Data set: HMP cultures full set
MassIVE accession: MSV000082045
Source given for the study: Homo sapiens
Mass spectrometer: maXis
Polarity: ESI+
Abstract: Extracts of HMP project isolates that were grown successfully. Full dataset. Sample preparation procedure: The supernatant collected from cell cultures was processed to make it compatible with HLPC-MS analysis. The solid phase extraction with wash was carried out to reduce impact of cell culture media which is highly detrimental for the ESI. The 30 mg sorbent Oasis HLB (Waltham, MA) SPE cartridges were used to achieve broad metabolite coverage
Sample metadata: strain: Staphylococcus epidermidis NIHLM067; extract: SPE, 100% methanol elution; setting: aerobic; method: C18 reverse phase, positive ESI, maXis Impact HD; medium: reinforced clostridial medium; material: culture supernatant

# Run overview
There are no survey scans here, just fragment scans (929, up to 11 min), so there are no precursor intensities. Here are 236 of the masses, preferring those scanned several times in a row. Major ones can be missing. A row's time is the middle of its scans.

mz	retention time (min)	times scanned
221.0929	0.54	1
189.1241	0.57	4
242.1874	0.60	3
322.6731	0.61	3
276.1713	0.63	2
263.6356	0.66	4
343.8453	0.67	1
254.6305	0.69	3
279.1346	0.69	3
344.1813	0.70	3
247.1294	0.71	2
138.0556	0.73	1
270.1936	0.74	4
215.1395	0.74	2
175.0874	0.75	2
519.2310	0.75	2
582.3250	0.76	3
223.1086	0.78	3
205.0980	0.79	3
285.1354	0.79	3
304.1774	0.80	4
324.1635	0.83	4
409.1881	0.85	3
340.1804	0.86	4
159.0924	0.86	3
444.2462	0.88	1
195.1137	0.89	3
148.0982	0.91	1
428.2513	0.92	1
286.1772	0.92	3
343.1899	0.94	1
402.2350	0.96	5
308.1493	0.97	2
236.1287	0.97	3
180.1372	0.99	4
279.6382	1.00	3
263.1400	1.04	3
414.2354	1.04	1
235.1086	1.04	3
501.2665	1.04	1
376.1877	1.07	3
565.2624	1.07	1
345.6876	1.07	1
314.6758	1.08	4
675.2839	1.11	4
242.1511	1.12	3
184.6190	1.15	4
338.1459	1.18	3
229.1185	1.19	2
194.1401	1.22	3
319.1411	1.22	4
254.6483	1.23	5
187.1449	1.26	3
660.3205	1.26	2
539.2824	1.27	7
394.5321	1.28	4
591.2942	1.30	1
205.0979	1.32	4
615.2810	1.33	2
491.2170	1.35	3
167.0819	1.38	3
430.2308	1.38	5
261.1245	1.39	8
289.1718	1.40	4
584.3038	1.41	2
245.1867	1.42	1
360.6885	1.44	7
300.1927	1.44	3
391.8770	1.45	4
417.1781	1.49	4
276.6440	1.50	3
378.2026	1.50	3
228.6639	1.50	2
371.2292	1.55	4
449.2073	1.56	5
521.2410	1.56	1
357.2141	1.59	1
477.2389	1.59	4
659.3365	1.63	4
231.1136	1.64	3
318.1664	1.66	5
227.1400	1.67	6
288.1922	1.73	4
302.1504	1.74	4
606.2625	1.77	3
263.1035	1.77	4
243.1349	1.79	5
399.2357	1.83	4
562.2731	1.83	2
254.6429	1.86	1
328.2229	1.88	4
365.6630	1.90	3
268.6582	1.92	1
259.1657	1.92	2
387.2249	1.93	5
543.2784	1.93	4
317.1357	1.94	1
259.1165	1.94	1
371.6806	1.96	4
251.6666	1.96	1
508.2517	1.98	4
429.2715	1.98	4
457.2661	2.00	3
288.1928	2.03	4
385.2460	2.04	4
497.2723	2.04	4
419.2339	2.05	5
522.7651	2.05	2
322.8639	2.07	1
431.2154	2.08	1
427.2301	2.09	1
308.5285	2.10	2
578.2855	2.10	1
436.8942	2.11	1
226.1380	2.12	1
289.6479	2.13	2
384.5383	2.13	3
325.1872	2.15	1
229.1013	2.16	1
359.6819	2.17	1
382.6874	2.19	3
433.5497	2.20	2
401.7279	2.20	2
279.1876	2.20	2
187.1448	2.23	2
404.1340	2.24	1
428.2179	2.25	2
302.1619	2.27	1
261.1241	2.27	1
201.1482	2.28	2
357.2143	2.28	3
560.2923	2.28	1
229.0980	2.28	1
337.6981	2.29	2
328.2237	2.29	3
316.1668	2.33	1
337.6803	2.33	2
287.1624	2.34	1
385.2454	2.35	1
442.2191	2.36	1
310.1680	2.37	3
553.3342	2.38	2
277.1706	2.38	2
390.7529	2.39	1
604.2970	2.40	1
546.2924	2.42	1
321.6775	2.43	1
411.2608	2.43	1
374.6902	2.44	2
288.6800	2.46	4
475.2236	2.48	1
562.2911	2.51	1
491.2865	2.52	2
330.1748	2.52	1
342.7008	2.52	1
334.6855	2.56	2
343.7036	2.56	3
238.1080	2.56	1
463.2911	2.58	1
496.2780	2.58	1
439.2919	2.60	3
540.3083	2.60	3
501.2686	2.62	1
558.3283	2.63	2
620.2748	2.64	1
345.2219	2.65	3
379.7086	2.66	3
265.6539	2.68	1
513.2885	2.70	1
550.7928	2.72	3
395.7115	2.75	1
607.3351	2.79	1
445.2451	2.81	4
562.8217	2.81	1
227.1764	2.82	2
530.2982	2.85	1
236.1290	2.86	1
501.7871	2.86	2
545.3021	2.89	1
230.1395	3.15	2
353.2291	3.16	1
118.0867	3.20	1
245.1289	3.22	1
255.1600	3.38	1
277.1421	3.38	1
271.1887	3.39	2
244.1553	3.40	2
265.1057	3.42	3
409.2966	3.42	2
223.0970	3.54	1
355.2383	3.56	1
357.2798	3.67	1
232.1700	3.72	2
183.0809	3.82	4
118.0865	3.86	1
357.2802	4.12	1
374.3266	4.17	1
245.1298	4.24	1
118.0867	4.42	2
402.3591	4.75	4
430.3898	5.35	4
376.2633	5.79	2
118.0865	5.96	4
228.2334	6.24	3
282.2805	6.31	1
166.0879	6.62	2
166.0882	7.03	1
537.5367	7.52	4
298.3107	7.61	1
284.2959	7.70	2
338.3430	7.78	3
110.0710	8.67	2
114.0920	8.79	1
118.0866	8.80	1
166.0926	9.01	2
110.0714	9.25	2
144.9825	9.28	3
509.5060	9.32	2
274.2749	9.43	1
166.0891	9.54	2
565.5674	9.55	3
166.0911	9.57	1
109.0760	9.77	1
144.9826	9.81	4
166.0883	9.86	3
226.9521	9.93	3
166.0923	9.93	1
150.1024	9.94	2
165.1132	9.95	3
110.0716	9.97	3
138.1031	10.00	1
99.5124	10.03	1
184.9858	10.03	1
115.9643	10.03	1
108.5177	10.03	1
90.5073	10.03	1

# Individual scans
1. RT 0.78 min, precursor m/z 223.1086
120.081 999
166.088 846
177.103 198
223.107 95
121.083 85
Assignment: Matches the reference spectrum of Glycyl-L-phenylalanine. Formula C11H14N2O3, ion [M+H]+, structure NCC(=O)NC(Cc1ccccc1)C(=O)O. Belongs to Organic acids and derivatives / Carboxylic acids and derivatives.
Peaks:
223.107: C11H15N2O3+ precursor
177.103: C10H13N2O+ loss of CH2O2

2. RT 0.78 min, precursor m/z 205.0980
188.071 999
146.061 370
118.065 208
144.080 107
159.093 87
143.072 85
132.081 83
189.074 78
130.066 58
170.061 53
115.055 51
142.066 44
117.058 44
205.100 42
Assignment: C11H12N2O2, seen as [M+H]+. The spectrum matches Tryptophan, NC(Cc1c[nH]c2ccccc12)C(=O)O (MSI level 2). Alternative with the same formula: O=C(O)CNCc1c[nH]c2ccccc12.
Peaks:
188.071: C11H10NO2+ loss of NH3
146.061: C9H8NO+ loss of C2H5NO
144.080: C10H10N+ loss of CH3NO2
132.081: C9H10N+ loss of C2H3NO2
118.065: C8H8N+ loss of C3H5NO2
115.055: C9H7+ loss of C2H6N2O2

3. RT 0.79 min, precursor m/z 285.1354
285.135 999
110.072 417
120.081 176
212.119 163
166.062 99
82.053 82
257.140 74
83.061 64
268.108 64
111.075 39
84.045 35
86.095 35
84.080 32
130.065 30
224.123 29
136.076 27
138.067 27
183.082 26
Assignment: [M+H]+ of C15H16N4O2; a weak lead is CYCLO(-HIS-PHE), O=C1NC(Cc2cnc[nH]2)C(=O)NC1Cc1ccccc1 or something close to it. Confidence 0.69. Class: Carboxylic acids and derivatives.
Peaks:
285.135: C15H17N4O2+ precursor
268.108: C15H14N3O2+ loss of NH3
257.140: C14H17N4O+ loss of CO
212.119: C13H14N3+ loss of C2H3NO2
136.076: C8H10NO+
130.065: C9H8N+
110.072: C5H8N3+
84.080: C5H10N+
84.045: C4H6NO+
83.061: C4H7N2+

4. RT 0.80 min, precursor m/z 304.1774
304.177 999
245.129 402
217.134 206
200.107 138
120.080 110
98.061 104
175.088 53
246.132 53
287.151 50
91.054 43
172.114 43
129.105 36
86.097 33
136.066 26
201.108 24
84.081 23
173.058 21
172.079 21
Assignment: [M+H]+ of C15H21N5O2; probably N=C(N)NCCCC1NC(=O)C(Cc2ccccc2)NC1=O or a near isomer. Confidence 0.73. Class: Carboxylic acids and derivatives.
Peaks:
304.177: C15H22N5O2+ precursor
287.151: C15H19N4O2+ loss of NH3
245.129: C14H17N2O2+ loss of CH5N3
217.134: C13H17N2O+ loss of C2H5N3O
200.107: C13H14NO+
98.061: C5H8NO+
91.054: C7H7+
86.097: C5H12N+
84.081: C5H10N+

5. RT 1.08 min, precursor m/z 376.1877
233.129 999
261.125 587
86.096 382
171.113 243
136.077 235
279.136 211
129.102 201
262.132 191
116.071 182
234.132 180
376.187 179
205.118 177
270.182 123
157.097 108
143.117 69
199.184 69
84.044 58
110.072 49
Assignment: [M+H]+ of C19H25N3O5; a weak lead is Pro-Tyr-Pro, O=C(NC(Cc1ccc(O)cc1)C(=O)N1CCCC1C(=O)O)C1CCCN1 or something close to it. Confidence 0.69.
Peaks:
376.187: C19H26N3O5+ precursor
279.136: C17H17N3O+•
262.132: C17H16N3+
261.125: C17H15N3+•
233.129: C13H17N2O2+
205.118: C8H17N2O4+
171.113: C8H15N2O2+
157.097: C7H13N2O2+
143.117: C7H15N2O+
129.102: C6H13N2O+
116.071: C5H10NO2+
110.072: C5H8N3+
86.096: C5H12N+
84.044: C4H6NO+

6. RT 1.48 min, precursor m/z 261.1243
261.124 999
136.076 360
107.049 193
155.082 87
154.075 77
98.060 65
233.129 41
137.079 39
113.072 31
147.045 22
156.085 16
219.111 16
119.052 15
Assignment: Formula C14H16N2O3, ion [M+H]+. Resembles cyclo(tyrosyl-prolyl) (O=C1C(Cc2ccc(O)cc2)N=C(O)C2CCCN12) but not peak for peak; possibly an isomer.
Peaks:
261.124: C14H17N2O3+ precursor
233.129: C13H17N2O2+ loss of CO
155.082: C7H11N2O2+
147.045: C9H7O2+
136.076: C8H10NO+
107.049: C7H7O+
98.060: C5H8NO+

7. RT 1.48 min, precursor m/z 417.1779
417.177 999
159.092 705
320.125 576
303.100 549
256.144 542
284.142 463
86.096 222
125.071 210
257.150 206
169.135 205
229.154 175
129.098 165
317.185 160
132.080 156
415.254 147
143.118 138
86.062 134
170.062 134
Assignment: [M+H]+ of C20H24N4O6; probably O=C(O)CC(NC(=O)C(Cc1c[nH]c2ccccc12)NC(=O)C1CCCN1)C(=O)O or a near isomer. Confidence 0.76.
Peaks:
417.177: C20H25N4O6+ precursor
317.185: C18H25N2O3+ loss of C2N2O3
303.100: C18H13N3O2+•
284.142: C18H20O3+•
256.144: C15H18N3O+
159.092: C10H11N2+
143.118: C7H15N2O+
132.080: C9H10N+
125.071: C6H9N2O+
86.096: C5H12N+

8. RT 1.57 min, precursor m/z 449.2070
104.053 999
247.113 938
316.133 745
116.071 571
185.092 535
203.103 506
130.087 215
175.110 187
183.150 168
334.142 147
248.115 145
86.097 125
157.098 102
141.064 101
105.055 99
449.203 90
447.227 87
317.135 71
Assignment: [M+H]+ of C18H32N4O7S; probably CSCCC(NC(=O)C(NC(=O)C(N)C(C)O)C(C)O)C(=O)N1CCCC1C(=O)O or a near isomer. Confidence 0.77. Class: Carboxylic acids and derivatives.
Peaks:
449.203: C18H33N4O7S+ precursor
334.142: C13H24N3O5S+
316.133: C13H22N3O4S+
247.113: C15H19OS+
203.103: C8H15N2O4+
185.092: C8H13N2O3+
183.150: C10H19N2O+
157.098: C7H13N2O2+
116.071: C5H10NO2+
104.053: C4H10NS+
86.097: C5H12N+

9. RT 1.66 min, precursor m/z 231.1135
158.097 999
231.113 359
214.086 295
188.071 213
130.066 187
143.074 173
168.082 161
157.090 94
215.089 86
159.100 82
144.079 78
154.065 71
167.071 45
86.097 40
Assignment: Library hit: Tetrahydroharman-3-carboxylic acid; C13H14N2O2; [M+H]+; CC1NC(C(=O)O)Cc2c1[nH]c1ccccc21. Class: Alkaloids and derivatives > Harmala alkaloids.
Peaks:
231.113: C13H15N2O2+ precursor
214.086: C13H12NO2+ loss of NH3
188.071: C11H10NO2+ loss of C2H5N
154.065: C11H8N+ loss of C2H7NO2
130.066: C9H8N+ indolylmethyl (quinolinium)

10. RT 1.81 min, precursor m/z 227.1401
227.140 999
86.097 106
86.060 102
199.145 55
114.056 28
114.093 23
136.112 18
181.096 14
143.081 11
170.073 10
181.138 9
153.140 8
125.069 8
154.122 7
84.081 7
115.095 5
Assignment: Putatively cyclo(L-Leu-L-4-Hyp) (C11H18N2O3, [M+H]+): CC(C)CC1NC(=O)C2CC(O)CN2C1=O Regioisomers cannot be ruled out by MS2.
Peaks:
227.140: C11H19N2O3+ precursor
143.081: C6H11N2O2+ loss of C5H8O
136.112: C9H14N+ loss of C2H5NO3
86.097: C5H12N+
86.060: C4H8NO+

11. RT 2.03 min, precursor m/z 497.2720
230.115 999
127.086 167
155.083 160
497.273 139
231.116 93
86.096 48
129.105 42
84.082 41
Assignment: [M+H]+ of C22H36N6O7; a weak lead is CCC(C)C(NC(=O)C1CCCN1C(=O)CN)C(=O)N1CCCC1C(=O)NC(CC(N)=O)C(=O)O or something close to it. Confidence 0.52. Class: Polypeptides.
Peaks:
497.273: C22H37N6O7+ precursor
127.086: C6H11N2O+
86.096: C5H12N+

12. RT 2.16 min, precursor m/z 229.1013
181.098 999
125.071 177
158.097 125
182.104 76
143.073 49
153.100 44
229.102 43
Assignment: [M+H]+ of C10H16N2O2S; a weak lead is cyclo(methionylpropyl), CSCCC1NC(=O)C2CCCN2C1=O or something close to it. Confidence 0.64.
Peaks:
229.102: C10H17N2O2S+ precursor
181.098: C9H13N2O2+ loss of CH4S
125.071: C6H9N2O+

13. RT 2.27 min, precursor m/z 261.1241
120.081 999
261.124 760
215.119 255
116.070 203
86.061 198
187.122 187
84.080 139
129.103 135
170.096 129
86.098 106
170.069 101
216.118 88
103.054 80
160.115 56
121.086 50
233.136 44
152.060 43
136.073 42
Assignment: Tentatively cyclo(Phe-4-Hyp), O=C1C(Cc2ccccc2)N=C(O)C2CC(O)CN12 (C14H16N2O3, [M+H]+). Confidence 0.55. Class: Carboxylic acids and derivatives.
Chance of each structure for C14H16N2O3 [M+H]+:
cyclo(Phe-4-Hyp), O=C1C(Cc2ccccc2)N=C(O)C2CC(O)CN12: 55%
cyclo(-L-Phe-D-6-Hyp), O=C1C(Cc2ccccc2)N=C(O)C2(O)CCCN12: 10%
O=C1NC(Cc2ccccc2)C(=O)N2CCC(O)C12: 6%
3S-hydroxylcyclo(S-Pro-S-Phe), O=C1NC(Cc2ccccc2)C(=O)N2C(O)CCC12: 4%
none of these: 25%
Peaks:
261.124: C14H17N2O3+ precursor
187.122: C12H15N2+ loss of C2H2O3
170.096: C12H12N+ loss of C2H5NO3
170.069: C7H10N2O3+•
129.103: C6H13N2O+
116.070: C5H10NO2+
103.054: C8H7+
86.061: C4H8NO+
84.080: C5H10N+

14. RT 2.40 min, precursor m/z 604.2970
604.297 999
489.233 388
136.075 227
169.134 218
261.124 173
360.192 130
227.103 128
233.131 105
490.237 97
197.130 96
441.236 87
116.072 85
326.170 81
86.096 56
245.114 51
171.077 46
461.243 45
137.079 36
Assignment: [M+H]+ of C29H41N5O9; probably beta-casochemotide-1, CC(C)C(NC(=O)C1CCCN1C(=O)C(N)Cc1ccc(O)cc1)C(=O)NC(CCC(=O)O)C(=O)N1CCCC1C(=O)O or a near isomer. Confidence 0.76. Class: Polypeptides.
Peaks:
604.297: C29H42N5O9+ precursor
489.233: C24H33N4O7+
461.243: C28H33N2O4+
326.170: C15H24N3O5+
261.124: C14H17N2O3+
245.114: C10H17N2O5+
233.131: C18H17+
227.103: C10H15N2O4+
171.077: C10H9N3+•
169.134: C9H17N2O+
136.075: C8H10NO+
86.096: C5H12N+

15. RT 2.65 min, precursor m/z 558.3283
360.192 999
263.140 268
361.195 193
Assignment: [M+H]+ of C29H43N5O6; probably CC(C)C(N)C(=O)NC(C(=O)N1CCCC1C(=O)N1CCCC1C(=O)NC(Cc1ccccc1)C(=O)O)C(C)C or a near isomer. Confidence 0.78. Class: Polypeptides.
Peaks:
360.192: C19H26N3O4+

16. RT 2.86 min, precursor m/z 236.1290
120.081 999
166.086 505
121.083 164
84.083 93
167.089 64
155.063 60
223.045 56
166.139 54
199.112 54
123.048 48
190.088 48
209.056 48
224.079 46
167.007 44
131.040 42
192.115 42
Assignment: [M+H]+ of C13H17NO3; probably Phe-C4:0, CCCC(=O)NC(Cc1ccccc1)C(=O)O or a near isomer. Confidence 0.77. Class: Carboxylic acids and derivatives. This scan alone may not settle the call.
Chance of each structure for C13H17NO3 [M+H]+:
Phe-C4:0, CCCC(=O)NC(Cc1ccccc1)C(=O)O: 48%
2-(2-methylpropanoylamino)-3-phenylpropanoic acid, CC(C)C(=O)NC(Cc1ccccc1)C(=O)O: 16%
none of these: 36%
Peaks:
166.086: C9H12NO2+ loss of C4H6O

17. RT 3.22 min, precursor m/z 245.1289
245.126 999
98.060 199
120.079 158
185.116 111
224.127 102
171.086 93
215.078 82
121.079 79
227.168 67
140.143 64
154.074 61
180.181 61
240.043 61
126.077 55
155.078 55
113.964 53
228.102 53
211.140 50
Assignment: [M+H]+ of C14H16N2O2; a weak lead is cyclo(L-Phe-D-Pro), O=C1NC(Cc2ccccc2)C(=O)N2CCCC12 or something close to it.

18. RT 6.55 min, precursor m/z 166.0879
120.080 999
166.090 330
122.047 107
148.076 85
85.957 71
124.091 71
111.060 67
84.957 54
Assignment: [M+H]+ of C9H11NO2; a weak lead is Phenylalanine, NC(Cc1ccccc1)C(=O)O or something close to it. Confidence 0.69.
Chance of each structure for C9H11NO2 [M+H]+:
Phenylalanine, NC(Cc1ccccc1)C(=O)O: 44%
none of these: 56%
Peaks:
148.076: C9H10NO+ loss of H2O

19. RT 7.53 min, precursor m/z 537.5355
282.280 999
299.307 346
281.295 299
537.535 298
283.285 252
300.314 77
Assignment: [M+H]+ of C34H68N2O2; a weak lead is N-[2-(hexadecanoylamino)ethyl]hexadecanamide, CCCCCCCCCCCCCCCC(=O)NCCNC(=O)CCCCCCCCCCCCCCC or something close to it. Confidence 0.67. Class: Fatty Acyls.
Peaks:
537.535: C34H69N2O2+ precursor
299.307: C18H39N2O+
282.280: C18H36NO+
281.295: C18H37N2+

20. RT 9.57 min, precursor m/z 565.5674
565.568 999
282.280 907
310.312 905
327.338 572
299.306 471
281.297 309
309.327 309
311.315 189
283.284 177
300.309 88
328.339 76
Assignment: [M+H]+ of C36H72N2O2; probably N-[2-(hexadecanoylamino)ethyl]octadecanamide, CCCCCCCCCCCCCCCCCC(=O)NCCNC(=O)CCCCCCCCCCCCCCC or a near isomer. Confidence 0.73. Class: Fatty Acyls.
Peaks:
565.568: C36H73N2O2+ precursor
327.338: C20H43N2O+
309.327: C20H41N2+
299.306: C18H39N2O+
282.280: C18H36NO+

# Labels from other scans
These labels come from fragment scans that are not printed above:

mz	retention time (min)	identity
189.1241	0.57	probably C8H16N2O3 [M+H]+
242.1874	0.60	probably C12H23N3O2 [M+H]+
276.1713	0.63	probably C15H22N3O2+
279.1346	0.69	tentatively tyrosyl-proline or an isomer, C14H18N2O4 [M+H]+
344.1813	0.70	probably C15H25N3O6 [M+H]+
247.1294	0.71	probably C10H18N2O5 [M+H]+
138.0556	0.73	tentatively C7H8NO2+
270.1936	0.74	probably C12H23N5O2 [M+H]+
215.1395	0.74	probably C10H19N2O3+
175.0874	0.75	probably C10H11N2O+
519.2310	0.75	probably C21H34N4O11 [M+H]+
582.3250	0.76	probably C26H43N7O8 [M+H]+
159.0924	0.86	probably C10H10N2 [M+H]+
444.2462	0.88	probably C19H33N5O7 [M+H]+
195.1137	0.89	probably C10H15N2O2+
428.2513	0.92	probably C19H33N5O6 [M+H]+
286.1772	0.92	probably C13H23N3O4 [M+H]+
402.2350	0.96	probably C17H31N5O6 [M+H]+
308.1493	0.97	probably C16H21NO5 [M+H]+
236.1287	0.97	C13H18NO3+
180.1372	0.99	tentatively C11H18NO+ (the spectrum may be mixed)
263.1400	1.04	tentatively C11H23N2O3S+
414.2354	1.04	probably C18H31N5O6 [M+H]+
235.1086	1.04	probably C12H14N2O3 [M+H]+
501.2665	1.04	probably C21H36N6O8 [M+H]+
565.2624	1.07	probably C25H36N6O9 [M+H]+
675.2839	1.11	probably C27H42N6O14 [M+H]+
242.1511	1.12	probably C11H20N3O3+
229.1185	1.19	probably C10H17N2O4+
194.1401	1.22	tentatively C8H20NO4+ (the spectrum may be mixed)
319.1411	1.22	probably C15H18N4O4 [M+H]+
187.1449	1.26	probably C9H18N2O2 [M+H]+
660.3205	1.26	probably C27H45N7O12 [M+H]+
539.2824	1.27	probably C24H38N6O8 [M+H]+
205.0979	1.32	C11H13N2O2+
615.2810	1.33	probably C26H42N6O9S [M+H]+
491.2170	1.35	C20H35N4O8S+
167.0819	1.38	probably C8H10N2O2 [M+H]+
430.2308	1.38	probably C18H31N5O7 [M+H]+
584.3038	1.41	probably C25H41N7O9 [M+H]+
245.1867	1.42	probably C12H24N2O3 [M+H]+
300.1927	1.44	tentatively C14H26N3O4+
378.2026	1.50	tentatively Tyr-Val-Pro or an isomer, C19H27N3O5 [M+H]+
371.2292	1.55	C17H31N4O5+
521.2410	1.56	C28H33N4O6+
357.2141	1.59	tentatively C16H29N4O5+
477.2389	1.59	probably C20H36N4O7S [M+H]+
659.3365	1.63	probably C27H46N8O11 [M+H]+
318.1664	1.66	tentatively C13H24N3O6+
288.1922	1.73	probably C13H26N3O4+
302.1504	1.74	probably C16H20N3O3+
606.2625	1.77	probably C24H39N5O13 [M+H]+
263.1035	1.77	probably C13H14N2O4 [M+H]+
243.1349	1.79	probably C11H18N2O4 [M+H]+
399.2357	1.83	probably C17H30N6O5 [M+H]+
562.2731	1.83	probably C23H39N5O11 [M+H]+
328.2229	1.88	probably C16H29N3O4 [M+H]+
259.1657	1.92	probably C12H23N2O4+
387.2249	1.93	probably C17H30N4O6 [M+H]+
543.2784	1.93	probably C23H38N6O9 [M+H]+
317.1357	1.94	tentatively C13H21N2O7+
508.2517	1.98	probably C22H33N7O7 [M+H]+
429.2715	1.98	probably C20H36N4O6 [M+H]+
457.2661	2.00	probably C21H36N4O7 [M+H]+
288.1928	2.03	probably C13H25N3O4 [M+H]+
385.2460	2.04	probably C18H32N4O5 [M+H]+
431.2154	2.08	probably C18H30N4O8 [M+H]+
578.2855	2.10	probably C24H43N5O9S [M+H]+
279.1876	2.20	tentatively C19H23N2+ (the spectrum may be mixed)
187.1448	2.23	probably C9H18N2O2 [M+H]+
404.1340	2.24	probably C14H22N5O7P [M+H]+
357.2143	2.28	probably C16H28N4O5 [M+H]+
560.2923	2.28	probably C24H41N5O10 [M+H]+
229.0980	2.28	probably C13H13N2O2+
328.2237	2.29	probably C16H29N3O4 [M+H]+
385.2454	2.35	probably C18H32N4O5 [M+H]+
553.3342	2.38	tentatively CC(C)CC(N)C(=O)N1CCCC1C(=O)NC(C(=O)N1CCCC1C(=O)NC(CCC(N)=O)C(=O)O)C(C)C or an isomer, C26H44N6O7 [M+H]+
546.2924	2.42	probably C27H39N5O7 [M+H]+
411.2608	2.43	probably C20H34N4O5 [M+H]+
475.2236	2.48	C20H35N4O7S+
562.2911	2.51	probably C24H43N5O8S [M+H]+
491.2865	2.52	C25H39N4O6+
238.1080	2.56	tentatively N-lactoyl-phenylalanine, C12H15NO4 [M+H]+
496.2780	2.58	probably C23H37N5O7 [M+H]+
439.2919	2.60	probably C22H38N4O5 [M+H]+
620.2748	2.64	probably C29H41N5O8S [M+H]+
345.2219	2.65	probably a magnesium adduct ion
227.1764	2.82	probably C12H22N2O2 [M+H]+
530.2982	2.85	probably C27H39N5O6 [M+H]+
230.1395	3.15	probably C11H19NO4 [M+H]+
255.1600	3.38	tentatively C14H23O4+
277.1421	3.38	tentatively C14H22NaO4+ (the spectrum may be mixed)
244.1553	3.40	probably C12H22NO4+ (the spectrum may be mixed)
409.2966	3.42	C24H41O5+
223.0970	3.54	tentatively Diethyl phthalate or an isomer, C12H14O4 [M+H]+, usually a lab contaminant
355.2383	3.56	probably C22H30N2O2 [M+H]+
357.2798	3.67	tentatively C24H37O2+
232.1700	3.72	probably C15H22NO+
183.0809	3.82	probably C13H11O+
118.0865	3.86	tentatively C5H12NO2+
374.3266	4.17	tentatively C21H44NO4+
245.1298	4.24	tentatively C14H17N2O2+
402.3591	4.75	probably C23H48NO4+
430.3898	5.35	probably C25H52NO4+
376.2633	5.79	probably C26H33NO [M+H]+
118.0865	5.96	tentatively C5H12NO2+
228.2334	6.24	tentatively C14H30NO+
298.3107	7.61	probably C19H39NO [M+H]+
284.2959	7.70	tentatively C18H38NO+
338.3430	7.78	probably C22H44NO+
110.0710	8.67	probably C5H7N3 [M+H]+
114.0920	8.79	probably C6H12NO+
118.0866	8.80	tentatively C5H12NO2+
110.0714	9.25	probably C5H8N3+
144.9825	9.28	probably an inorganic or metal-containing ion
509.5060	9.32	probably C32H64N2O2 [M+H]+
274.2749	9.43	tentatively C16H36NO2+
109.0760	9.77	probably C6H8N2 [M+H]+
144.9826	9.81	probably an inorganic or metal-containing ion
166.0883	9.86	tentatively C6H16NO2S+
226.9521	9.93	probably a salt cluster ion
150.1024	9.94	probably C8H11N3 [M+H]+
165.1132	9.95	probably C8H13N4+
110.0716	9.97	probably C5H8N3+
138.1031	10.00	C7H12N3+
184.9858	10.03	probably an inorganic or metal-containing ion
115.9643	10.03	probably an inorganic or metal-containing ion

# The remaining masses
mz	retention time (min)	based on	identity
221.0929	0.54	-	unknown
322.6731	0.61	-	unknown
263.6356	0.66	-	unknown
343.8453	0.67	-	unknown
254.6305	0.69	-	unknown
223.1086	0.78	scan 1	putatively Glycyl-L-phenylalanine, C11H14N2O3 [M+H]+
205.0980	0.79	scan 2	putatively Tryptophan or an isomer, C11H12N2O2 [M+H]+
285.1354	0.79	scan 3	tentatively CYCLO(-HIS-PHE) or an isomer, C15H16N4O2 [M+H]+
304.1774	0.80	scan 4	likely N=C(N)NCCCC1NC(=O)C(Cc2ccccc2)NC1=O or an isomer, C15H21N5O2 [M+H]+
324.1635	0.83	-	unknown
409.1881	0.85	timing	probably [2M+H]+ of the molecule that gives 205.0980 (putatively Tryptophan or an isomer)
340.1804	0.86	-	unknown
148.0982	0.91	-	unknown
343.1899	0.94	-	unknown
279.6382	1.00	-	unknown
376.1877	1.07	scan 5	tentatively Pro-Tyr-Pro or an isomer, C19H25N3O5 [M+H]+
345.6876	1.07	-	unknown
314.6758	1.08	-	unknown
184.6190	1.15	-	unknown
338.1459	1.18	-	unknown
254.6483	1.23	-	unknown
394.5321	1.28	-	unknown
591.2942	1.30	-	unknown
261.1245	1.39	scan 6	tentatively cyclo(tyrosyl-prolyl) or an isomer, C14H16N2O3 [M+H]+
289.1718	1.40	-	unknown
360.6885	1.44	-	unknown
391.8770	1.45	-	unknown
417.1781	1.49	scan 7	likely O=C(O)CC(NC(=O)C(Cc1c[nH]c2ccccc12)NC(=O)C1CCCN1)C(=O)O or an isomer, C20H24N4O6 [M+H]+
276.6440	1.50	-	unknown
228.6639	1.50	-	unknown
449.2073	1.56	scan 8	likely CSCCC(NC(=O)C(NC(=O)C(N)C(C)O)C(C)O)C(=O)N1CCCC1C(=O)O or an isomer, C18H32N4O7S [M+H]+
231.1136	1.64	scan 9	putatively Tetrahydroharman-3-carboxylic acid, C13H14N2O2 [M+H]+
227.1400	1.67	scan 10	putatively cyclo(L-Leu-L-4-Hyp) or an isomer, C11H18N2O3 [M+H]+
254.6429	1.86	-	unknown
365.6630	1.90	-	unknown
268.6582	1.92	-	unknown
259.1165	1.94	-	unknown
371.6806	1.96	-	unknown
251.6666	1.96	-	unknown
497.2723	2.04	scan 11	tentatively CCC(C)C(NC(=O)C1CCCN1C(=O)CN)C(=O)N1CCCC1C(=O)NC(CC(N)=O)C(=O)O or an isomer, C22H36N6O7 [M+H]+
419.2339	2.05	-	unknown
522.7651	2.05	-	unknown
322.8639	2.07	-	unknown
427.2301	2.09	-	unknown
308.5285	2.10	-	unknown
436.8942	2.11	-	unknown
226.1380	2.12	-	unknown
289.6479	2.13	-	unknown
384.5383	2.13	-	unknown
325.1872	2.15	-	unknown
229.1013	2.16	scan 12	tentatively cyclo(methionylpropyl) or an isomer, C10H16N2O2S [M+H]+
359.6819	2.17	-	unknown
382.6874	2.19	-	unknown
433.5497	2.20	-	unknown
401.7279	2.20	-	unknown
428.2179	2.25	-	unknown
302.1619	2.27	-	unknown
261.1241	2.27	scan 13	tentatively cyclo(Phe-4-Hyp), C14H16N2O3 [M+H]+
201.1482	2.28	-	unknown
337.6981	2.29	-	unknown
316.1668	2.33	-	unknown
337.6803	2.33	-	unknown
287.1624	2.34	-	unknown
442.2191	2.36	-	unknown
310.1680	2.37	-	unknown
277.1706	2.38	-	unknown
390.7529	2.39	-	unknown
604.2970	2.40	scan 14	likely beta-casochemotide-1 or an isomer, C29H41N5O9 [M+H]+
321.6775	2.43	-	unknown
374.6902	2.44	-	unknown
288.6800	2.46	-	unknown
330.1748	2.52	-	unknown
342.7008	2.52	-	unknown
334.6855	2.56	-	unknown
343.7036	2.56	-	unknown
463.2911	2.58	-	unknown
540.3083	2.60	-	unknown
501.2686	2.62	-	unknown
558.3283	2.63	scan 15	likely CC(C)C(N)C(=O)NC(C(=O)N1CCCC1C(=O)N1CCCC1C(=O)NC(Cc1ccccc1)C(=O)O)C(C)C or an isomer, C29H43N5O6 [M+H]+
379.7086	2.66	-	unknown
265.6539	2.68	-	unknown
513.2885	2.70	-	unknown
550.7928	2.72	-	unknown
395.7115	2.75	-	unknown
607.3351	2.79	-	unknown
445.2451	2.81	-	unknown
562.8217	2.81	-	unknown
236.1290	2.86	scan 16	likely Phe-C4:0 or an isomer, C13H17NO3 [M+H]+
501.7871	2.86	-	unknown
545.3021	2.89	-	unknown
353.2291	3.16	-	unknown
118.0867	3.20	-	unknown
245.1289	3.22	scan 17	tentatively cyclo(L-Phe-D-Pro) or an isomer, C14H16N2O2 [M+H]+
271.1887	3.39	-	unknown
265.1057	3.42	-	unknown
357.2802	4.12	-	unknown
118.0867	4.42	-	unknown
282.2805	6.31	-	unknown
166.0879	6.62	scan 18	tentatively Phenylalanine or an isomer, C9H11NO2 [M+H]+
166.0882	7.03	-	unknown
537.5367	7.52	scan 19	tentatively N-[2-(hexadecanoylamino)ethyl]hexadecanamide or an isomer, C34H68N2O2 [M+H]+, usually a lab contaminant
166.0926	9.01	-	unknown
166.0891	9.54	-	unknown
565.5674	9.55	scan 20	likely N-[2-(hexadecanoylamino)ethyl]octadecanamide or an isomer, C36H72N2O2 [M+H]+, usually a lab contaminant
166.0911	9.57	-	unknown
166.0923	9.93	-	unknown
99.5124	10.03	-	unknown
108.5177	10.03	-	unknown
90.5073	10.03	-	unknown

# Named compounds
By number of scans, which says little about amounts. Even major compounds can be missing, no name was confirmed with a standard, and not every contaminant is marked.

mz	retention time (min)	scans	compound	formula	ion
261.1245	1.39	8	tentatively cyclo(tyrosyl-prolyl) or an isomer	C14H16N2O3	[M+H]+
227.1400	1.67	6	putatively cyclo(L-Leu-L-4-Hyp) or an isomer	C11H18N2O3	[M+H]+
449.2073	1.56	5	likely CSCCC(NC(=O)C(NC(=O)C(N)C(C)O)C(C)O)C(=O)N1CCCC1C(=O)O or an isomer	C18H32N4O7S	[M+H]+
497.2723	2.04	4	tentatively CCC(C)C(NC(=O)C1CCCN1C(=O)CN)C(=O)N1CCCC1C(=O)NC(CC(N)=O)C(=O)O or an isomer	C22H36N6O7	[M+H]+
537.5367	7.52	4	tentatively N-[2-(hexadecanoylamino)ethyl]hexadecanamide or an isomer, usually a lab contaminant	C34H68N2O2	[M+H]+
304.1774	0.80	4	likely N=C(N)NCCCC1NC(=O)C(Cc2ccccc2)NC1=O or an isomer	C15H21N5O2	[M+H]+
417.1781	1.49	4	likely O=C(O)CC(NC(=O)C(Cc1c[nH]c2ccccc12)NC(=O)C1CCCN1)C(=O)O or an isomer	C20H24N4O6	[M+H]+
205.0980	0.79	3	putatively Tryptophan or an isomer	C11H12N2O2	[M+H]+
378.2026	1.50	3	tentatively Tyr-Val-Pro or an isomer	C19H27N3O5	[M+H]+
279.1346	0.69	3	tentatively tyrosyl-proline or an isomer	C14H18N2O4	[M+H]+
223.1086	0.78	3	putatively Glycyl-L-phenylalanine	C11H14N2O3	[M+H]+
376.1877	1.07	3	tentatively Pro-Tyr-Pro or an isomer	C19H25N3O5	[M+H]+
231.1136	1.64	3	putatively Tetrahydroharman-3-carboxylic acid	C13H14N2O2	[M+H]+
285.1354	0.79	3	tentatively CYCLO(-HIS-PHE) or an isomer	C15H16N4O2	[M+H]+
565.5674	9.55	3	likely N-[2-(hexadecanoylamino)ethyl]octadecanamide or an isomer, usually a lab contaminant	C36H72N2O2	[M+H]+
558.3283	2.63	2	likely CC(C)C(N)C(=O)NC(C(=O)N1CCCC1C(=O)N1CCCC1C(=O)NC(Cc1ccccc1)C(=O)O)C(C)C or an isomer	C29H43N5O6	[M+H]+
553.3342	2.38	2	tentatively CC(C)CC(N)C(=O)N1CCCC1C(=O)NC(C(=O)N1CCCC1C(=O)NC(CCC(N)=O)C(=O)O)C(C)C or an isomer	C26H44N6O7	[M+H]+
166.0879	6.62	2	tentatively Phenylalanine or an isomer	C9H11NO2	[M+H]+
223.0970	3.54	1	tentatively Diethyl phthalate or an isomer, usually a lab contaminant	C12H14O4	[M+H]+
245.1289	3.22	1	tentatively cyclo(L-Phe-D-Pro) or an isomer	C14H16N2O2	[M+H]+
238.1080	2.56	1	tentatively N-lactoyl-phenylalanine	C12H15NO4	[M+H]+
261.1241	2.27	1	tentatively cyclo(Phe-4-Hyp)	C14H16N2O3	[M+H]+
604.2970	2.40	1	likely beta-casochemotide-1 or an isomer	C29H41N5O9	[M+H]+
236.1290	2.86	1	likely Phe-C4:0 or an isomer	C13H17NO3	[M+H]+
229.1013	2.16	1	tentatively cyclo(methionylpropyl) or an isomer	C10H16N2O2S	[M+H]+